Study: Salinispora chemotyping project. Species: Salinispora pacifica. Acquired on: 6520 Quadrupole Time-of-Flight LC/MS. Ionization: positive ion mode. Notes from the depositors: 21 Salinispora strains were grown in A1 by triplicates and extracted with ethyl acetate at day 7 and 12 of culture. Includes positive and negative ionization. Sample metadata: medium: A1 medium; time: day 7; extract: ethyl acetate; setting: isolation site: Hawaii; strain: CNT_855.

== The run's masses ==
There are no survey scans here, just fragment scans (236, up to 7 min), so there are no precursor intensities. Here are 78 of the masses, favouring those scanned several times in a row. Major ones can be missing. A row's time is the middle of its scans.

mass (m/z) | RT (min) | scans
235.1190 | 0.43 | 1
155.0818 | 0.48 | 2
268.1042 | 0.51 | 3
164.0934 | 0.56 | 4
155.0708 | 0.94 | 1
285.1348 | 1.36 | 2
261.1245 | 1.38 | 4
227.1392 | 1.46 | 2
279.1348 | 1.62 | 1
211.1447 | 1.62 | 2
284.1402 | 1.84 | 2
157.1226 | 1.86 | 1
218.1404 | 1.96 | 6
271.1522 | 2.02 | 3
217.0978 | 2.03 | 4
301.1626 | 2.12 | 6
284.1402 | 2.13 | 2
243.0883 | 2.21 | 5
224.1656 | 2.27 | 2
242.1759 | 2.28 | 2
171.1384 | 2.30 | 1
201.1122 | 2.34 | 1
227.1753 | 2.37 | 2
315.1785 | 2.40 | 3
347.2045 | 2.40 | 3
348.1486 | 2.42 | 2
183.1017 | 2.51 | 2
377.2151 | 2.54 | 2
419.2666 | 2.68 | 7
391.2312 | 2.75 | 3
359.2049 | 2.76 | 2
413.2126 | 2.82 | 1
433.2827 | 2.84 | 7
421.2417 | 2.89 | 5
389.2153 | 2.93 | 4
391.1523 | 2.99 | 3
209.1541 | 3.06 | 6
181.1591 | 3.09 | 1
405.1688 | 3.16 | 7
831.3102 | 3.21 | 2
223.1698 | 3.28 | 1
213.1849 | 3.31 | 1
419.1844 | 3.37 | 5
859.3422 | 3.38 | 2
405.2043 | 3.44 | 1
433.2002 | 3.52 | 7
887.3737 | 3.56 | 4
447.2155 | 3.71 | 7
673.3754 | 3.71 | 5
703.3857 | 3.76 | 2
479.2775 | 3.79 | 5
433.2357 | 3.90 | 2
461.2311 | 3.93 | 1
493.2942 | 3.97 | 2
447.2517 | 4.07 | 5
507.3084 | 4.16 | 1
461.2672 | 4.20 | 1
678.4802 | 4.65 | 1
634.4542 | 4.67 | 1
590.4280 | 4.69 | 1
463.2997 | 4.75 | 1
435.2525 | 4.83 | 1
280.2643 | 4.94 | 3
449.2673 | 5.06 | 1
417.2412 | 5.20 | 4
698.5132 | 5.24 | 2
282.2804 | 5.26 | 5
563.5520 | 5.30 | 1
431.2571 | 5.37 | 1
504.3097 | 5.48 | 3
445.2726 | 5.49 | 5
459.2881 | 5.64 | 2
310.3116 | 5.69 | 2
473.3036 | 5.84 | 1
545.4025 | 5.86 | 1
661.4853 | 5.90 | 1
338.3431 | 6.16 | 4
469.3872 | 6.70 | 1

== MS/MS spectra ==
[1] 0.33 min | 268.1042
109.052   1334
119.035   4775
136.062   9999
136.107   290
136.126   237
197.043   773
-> [M+H]+ of C10H13N5O4, probably Adenosine, Nc1ncnc2c1ncn2C1OC(CO)C(O)C1O. (p = 0.87). Class: Purine nucleosides.
Ranked candidates for C10H13N5O4 [M+H]+: Adenosine, Nc1ncnc2c1ncn2C1OC(CO)C(O)C1O, p=87%; something else, p=13%
Fragment ions: 119.035 C5H3N4+; 136.062 C5H6N5+ protonated adenine

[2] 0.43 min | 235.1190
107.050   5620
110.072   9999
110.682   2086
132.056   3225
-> C11H14N4O2, seen as [M+H]+; assigned to Cyclo(his-pro), O=C1C(Cc2cnc[nH]2)N=C(O)C2CCCN12. (p = 0.95).
Ranked candidates for C11H14N4O2 [M+H]+: Cyclo(his-pro), O=C1C(Cc2cnc[nH]2)N=C(O)C2CCCN12, p=95%; something else, p=5%
Fragment ions: 132.056 C7H6N3+

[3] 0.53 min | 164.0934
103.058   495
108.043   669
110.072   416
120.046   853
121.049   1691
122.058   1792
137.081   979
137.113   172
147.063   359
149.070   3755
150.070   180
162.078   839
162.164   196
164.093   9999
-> C7H10N5+; most likely C7H9N5 as [M+H]+. No structure assigned. (p = 0.96).
Ranked candidates for C7H9N5 [M+H]+: 6-dimethylaminopurine, CN(C)c1ncnc2nc[nH]c12, p=40%; something else, p=60%
Fragment ions: 108.043 C4H4N4+•; 110.072 C5H8N3+ (C2H2N2 lost); 122.058 C5H6N4+•; 137.081 C6H9N4+ (HCN lost); 149.070 C6H7N5+•; 164.093 precursor

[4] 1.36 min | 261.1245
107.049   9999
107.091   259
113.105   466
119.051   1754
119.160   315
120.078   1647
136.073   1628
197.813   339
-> Likely cyclo(tyrosyl-prolyl), O=C1NC(Cc2ccc(O)cc2)C(=O)N2CCCC12 or a close isomer (C14H16N2O3, [M+H]+). (p = 0.82). Class: Carboxylic acids and derivatives. A better scan would help confirm this.
Fragment ions: 107.049 C7H7O+

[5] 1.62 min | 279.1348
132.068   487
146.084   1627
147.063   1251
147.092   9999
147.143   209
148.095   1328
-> [M+H]+ of C14H18N2O4, probably alpha-ribazole, Cc1cc2ncn(C3OC(CO)C(O)C3O)c2cc1C. (p = 0.79).
Ranked candidates for C14H18N2O4 [M+H]+: alpha-ribazole, Cc1cc2ncn(C3OC(CO)C(O)C3O)c2cc1C, p=79%; something else, p=21%
Fragment ions: 146.084 C9H10N2+•; 147.092 C9H11N2+

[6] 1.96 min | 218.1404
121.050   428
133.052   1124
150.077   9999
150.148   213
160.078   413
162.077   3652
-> C11H16N5+; most likely C11H15N5 as [M+H]+. No structure assigned. (p = 0.98).
Ranked candidates for C11H15N5 [M+H]+: 9-methyl-N-(3-methylbut-2-enyl)purin-6-amine, CC(C)=CCNc1ncnc2c1ncn2C, p=50%; CC(C)=CCNc1ncnc2c1cnn2C, p=7%; 7-methyl-N-(3-methylbut-2-enyl)purin-6-amine, CC(C)=CCNc1ncnc2ncn(C)c12, p=7%; something else, p=36%
Fragment ions: 121.050 C5H5N4+ (C6H11N lost); 150.077 C6H8N5+ (C5H8 lost); 162.077 C7H8N5+ (C4H8 lost)

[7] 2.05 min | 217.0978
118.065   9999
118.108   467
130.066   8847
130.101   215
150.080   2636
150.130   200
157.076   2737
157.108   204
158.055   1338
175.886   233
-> C12H13N2O2+; most likely C12H12N2O2 as [M+H]+. No structure assigned. (p = 0.84).
Fragment ions: 118.065 C8H8N+ (C4H5NO2 lost); 130.066 C9H8N+ (C3H5NO2 lost); 157.076 C10H9N2+ (C2H4O2 lost)

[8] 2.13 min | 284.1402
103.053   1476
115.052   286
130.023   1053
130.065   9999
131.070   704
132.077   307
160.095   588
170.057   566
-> Putatively cyclo(L-Trp-L-Pro) (C16H17N3O2, [M+H]+): O=C1NC(Cc2c[nH]c3ccccc23)C(=O)N2CCCC12.
Fragment ions: 130.065 C9H8N+ indolylmethyl (quinolinium); 132.077 C4H10N3O2+

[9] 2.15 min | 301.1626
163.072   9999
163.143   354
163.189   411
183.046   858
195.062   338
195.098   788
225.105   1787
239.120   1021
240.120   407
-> C11H21N6O4+; most likely C11H20N6O4 as [M+H]+. No structure assigned. (p = 0.91).
Ranked candidates: COCNc1nc(N(CO)COC)nc(N(CO)COC)n1 as [M+H-H2O]+, p=18%; COCNc1nc(NC(C)=O)nc(N(COC)COC)n1 as [M+H]+, p=7%; COCN(CO)c1nc(NCO)nc(N(COC)COC)n1 as [M+H-H2O]+, p=6%; COCNc1nc(N(C)COC)nc(N(C=O)COC)n1 as [M+H]+, p=4%; something else, p=65%
Fragment ions: 163.072 C6H7N6+; 195.098 C7H11N6O+

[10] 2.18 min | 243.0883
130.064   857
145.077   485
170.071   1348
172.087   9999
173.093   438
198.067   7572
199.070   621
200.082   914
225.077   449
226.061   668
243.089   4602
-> [M+H]+ of lumichrome (C12H10N4O2); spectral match. c1c(C)c(C)cc2nc3[nH]c(=O)[nH]c(=O)c3nc12. Belongs to Pteridines and derivatives.
Fragment ions: 130.064 C9H8N+; 145.077 C9H9N2+ (C3H2N2O2 lost); 170.071 C10H8N3+ (C2H3NO2 lost); 172.087 C10H10N3+ (C2HNO2 lost); 198.067 C11H8N3O+ (CH3NO lost); 200.082 C11H10N3O+ (HNCO lost); 226.061 C12H8N3O2+ (NH3 lost); 243.089 precursor

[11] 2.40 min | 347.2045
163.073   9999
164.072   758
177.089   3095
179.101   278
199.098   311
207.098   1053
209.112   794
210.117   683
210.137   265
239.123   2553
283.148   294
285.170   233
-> [M+H]+ of C13H26N6O5; best candidate, uncertain: COCNc1nc(N(COC)COC)nc(N(COC)COC)n1. (p = 0.69). Class: Triazines.
Ranked candidates for C13H26N6O5 [M+H]+: COCNc1nc(N(COC)COC)nc(N(COC)COC)n1, p=69%; something else, p=31%
Fragment ions: 163.073 C6H7N6+; 207.098 C7H15N2O5+; 209.112 C7H17N2O5+

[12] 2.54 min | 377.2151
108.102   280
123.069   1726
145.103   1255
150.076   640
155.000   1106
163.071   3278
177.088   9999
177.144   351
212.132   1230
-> [M+H]+ of C14H28N6O6, probably COCN(CO)c1nc(N(COC)COC)nc(N(COC)COC)n1. (p = 0.75).
Ranked candidates for C14H28N6O6 [M+H]+: COCN(CO)c1nc(N(COC)COC)nc(N(COC)COC)n1, p=75%; COCN(COC)c1nc(N(COC)COC)nc(N(COC)OC)n1, p=5%; something else, p=20%
Fragment ions: 163.071 C5H11N2O4+; 177.088 C7H9N6+

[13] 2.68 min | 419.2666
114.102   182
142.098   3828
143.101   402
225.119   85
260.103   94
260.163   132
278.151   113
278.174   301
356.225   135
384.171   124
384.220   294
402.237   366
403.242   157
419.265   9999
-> C22H35N4O4+; most likely C22H34N4O4 as [M+H]+. No structure assigned. (p = 0.74). Class: Carboxylic acids and derivatives.
Fragment ions: 114.102 C5H12N3+; 142.098 C6H12N3O+; 278.174 C16H24NO3+; 402.237 C22H32N3O4+ (NH3 lost); 419.265 precursor

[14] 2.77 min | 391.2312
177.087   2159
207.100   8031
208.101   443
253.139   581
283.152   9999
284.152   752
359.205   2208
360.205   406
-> [M+H]+ of Hexa(methoxymethyl)melamine (C15H30N6O6); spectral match. C(OC)N(COC)c1nc(N(COC)COC)nc(N(COC)COC)n1. Compound class: Organonitrogen compounds.
Fragment ions: 253.139 C9H21N2O6+; 283.152 C13H21N3O4+•; 359.205 C14H27N6O5+ (CH4O lost)

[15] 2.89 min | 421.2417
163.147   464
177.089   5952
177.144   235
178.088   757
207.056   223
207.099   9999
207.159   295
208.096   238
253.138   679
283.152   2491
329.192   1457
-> [M+H]+ of C16H32N6O7, probably COCOCN(COC)c1nc(N(COC)COC)nc(N(COC)COC)n1. (p = 0.75). Class: Organonitrogen compounds.
Ranked candidates for C16H32N6O7 [M+H]+: COCOCN(COC)c1nc(N(COC)COC)nc(N(COC)COC)n1, p=75%; something else, p=25%
Fragment ions: 163.147 C12H19+; 177.089 C7H9N6+; 329.192 C13H25N6O4+ (C3H8O3 lost)

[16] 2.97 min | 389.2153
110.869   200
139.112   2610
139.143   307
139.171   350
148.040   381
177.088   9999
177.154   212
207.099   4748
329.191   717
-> C15H29N6O6+; most likely C15H28N6O6 as [M+H]+. No structure assigned. (p = 0.84).
Ranked candidates for C15H28N6O6 [M+H]+: COCN(COC)c1nc(N(COC)COC)nc(N2COC(C)OC2)n1, p=10%; COCN(COC)c1nc(N(COC)COC)nc(N(COC)C(C)=O)n1 (in silico), p=3%; something else, p=87%
Fragment ions: 139.112 C9H15O+; 207.099 C8H11N6O+; 329.191 C13H25N6O4+ (C2H4O2 lost)

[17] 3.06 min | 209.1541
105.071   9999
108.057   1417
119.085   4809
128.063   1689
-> C13H21O2+; most likely C13H20O2 as [M+H]+. No structure assigned. (p = 0.94).
Ranked candidates for C13H20O2 [M+H]+: (2-(1-Propoxyethoxy)ethyl)benzene, CCCOC(C)OCCc1ccccc1, p=28%; something else, p=72%
Fragment ions: 105.071 C8H9+; 108.057 C7H8O+•; 119.085 C9H11+ (C4H10O2 lost)

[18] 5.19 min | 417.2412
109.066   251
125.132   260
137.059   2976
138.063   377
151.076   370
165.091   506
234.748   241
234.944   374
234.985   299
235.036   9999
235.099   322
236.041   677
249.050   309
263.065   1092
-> [M+H]+ of C21H37O6P; a weak lead is Salinipostin K, CCCCCCCCCCCCCOP1(=O)OCC2COC(=O)C2=C(CC)O1 or something close to it. (p = 0.66).
Fragment ions: 137.059 C8H9O2+; 165.091 C10H13O2+; 235.036 C8H12O6P+

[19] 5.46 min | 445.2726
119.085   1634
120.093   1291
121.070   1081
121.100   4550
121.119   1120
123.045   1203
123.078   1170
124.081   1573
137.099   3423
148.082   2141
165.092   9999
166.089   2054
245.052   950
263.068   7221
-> C23H42O6P+; most likely C23H41O6P as [M+H]+. No structure assigned. A better scan would help confirm this. (p = 0.74).
Ranked candidates for C23H41O6P [M+H]+: Salinipostin E, CCCCCCCCCCCCCOP1(=O)OCC2COC(=O)C2=C(CC(C)C)O1, p=25%; Salinipostin C, CCCCCCCCCCCCCOP1(=O)OCC2COC(=O)C2=C(CCCC)O1, p=19%; something else, p=56%
Fragment ions: 119.085 C9H11+; 120.093 C9H12+•; 121.100 C9H13+; 165.092 C10H13O2+; 263.068 C10H16O6P+

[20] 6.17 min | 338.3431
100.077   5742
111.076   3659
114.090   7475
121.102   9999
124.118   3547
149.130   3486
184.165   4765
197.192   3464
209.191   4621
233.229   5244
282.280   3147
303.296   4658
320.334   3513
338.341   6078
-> C22H44NO+; most likely C22H43NO as [M+H]+. No structure assigned.

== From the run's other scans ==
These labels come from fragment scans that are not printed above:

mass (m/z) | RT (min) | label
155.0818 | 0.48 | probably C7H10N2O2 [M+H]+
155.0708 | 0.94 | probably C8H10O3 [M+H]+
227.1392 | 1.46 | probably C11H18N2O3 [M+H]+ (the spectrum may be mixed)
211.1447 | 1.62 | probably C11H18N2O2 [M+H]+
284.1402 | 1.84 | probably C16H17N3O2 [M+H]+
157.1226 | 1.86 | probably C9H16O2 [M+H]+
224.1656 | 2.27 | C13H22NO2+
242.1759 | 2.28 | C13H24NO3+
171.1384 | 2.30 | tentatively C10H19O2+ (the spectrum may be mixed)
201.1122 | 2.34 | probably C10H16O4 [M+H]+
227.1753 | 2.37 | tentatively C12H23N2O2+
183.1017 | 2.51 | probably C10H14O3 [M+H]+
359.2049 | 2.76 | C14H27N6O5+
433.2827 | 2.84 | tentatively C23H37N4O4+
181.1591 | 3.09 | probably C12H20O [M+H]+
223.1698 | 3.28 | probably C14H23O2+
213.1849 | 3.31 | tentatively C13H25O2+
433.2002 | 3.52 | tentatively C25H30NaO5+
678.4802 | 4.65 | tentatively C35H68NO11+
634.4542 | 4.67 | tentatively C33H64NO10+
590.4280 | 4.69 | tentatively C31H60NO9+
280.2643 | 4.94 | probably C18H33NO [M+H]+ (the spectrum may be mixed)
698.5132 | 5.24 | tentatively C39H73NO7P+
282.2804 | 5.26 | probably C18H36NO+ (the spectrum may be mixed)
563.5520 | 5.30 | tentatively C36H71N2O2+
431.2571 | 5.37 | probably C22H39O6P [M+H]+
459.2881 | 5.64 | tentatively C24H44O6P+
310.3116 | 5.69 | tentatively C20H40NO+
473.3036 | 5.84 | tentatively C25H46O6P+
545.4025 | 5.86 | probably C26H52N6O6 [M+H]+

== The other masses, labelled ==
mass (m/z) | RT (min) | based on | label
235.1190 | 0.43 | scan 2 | Cyclo(his-pro), C11H14N4O2 [M+H]+
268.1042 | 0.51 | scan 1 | likely Adenosine, C10H13N5O4 [M+H]+
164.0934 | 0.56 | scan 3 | probably C7H9N5 [M+H]+
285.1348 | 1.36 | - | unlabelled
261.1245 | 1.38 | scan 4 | likely cyclo(tyrosyl-prolyl) or an isomer, C14H16N2O3 [M+H]+
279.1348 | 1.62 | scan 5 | likely alpha-ribazole, C14H18N2O4 [M+H]+
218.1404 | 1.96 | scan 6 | probably C11H15N5 [M+H]+
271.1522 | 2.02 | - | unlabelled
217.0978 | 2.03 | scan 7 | probably C12H12N2O2 [M+H]+
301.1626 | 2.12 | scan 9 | probably C11H20N6O4 [M+H]+
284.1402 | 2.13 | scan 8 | putatively cyclo(L-Trp-L-Pro), C16H17N3O2 [M+H]+
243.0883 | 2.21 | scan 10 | putatively lumichrome, C12H10N4O2 [M+H]+
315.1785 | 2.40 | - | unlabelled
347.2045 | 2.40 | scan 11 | tentatively COCNc1nc(N(COC)COC)nc(N(COC)COC)n1, C13H26N6O5 [M+H]+, usually a lab contaminant
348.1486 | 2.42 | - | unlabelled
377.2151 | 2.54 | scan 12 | likely COCN(CO)c1nc(N(COC)COC)nc(N(COC)COC)n1, C14H28N6O6 [M+H]+, usually a lab contaminant
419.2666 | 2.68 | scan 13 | probably C22H34N4O4 [M+H]+
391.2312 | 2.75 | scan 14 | putatively Hexa(methoxymethyl)melamine, C15H30N6O6 [M+H]+, usually a lab contaminant
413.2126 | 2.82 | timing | probably [M+Na]+ of the molecule that gives 391.2312 (putatively Hexa(methoxymethyl)melamine), usually a lab contaminant
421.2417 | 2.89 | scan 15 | likely COCOCN(COC)c1nc(N(COC)COC)nc(N(COC)COC)n1, C16H32N6O7 [M+H]+, usually a lab contaminant
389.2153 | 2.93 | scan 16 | probably C15H28N6O6 [M+H]+
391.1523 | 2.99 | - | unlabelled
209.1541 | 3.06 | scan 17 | probably C13H20O2 [M+H]+
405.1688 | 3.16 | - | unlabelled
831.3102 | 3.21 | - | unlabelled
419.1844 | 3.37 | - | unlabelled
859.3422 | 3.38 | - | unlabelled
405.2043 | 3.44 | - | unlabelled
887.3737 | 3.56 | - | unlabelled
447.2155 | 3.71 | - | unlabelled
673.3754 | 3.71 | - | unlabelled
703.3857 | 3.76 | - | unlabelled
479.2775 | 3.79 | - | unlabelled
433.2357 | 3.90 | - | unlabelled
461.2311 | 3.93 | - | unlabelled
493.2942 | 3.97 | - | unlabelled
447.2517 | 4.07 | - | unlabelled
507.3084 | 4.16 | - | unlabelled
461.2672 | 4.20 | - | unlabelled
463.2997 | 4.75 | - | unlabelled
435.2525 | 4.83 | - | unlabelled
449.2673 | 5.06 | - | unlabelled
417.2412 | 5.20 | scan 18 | tentatively Salinipostin K or an isomer, C21H37O6P [M+H]+
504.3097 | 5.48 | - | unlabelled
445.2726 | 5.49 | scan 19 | probably C23H41O6P [M+H]+
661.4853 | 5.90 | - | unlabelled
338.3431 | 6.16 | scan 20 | probably C22H43NO [M+H]+
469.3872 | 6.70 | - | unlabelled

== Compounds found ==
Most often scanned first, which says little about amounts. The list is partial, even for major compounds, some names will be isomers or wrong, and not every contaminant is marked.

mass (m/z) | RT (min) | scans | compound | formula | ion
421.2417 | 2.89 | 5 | likely COCOCN(COC)c1nc(N(COC)COC)nc(N(COC)COC)n1, usually a lab contaminant | C16H32N6O7 | [M+H]+
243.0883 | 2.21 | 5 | putatively lumichrome | C12H10N4O2 | [M+H]+
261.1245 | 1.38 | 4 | likely cyclo(tyrosyl-prolyl) or an isomer | C14H16N2O3 | [M+H]+
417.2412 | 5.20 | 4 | tentatively Salinipostin K or an isomer | C21H37O6P | [M+H]+
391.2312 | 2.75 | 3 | putatively Hexa(methoxymethyl)melamine, usually a lab contaminant | C15H30N6O6 | [M+H]+
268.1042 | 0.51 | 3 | likely Adenosine | C10H13N5O4 | [M+H]+
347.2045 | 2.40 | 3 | tentatively COCNc1nc(N(COC)COC)nc(N(COC)COC)n1, usually a lab contaminant | C13H26N6O5 | [M+H]+
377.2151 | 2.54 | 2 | likely COCN(CO)c1nc(N(COC)COC)nc(N(COC)COC)n1, usually a lab contaminant | C14H28N6O6 | [M+H]+
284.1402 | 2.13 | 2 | putatively cyclo(L-Trp-L-Pro) | C16H17N3O2 | [M+H]+
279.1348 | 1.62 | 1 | likely alpha-ribazole | C14H18N2O4 | [M+H]+
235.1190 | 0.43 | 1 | Cyclo(his-pro) | C11H14N4O2 | [M+H]+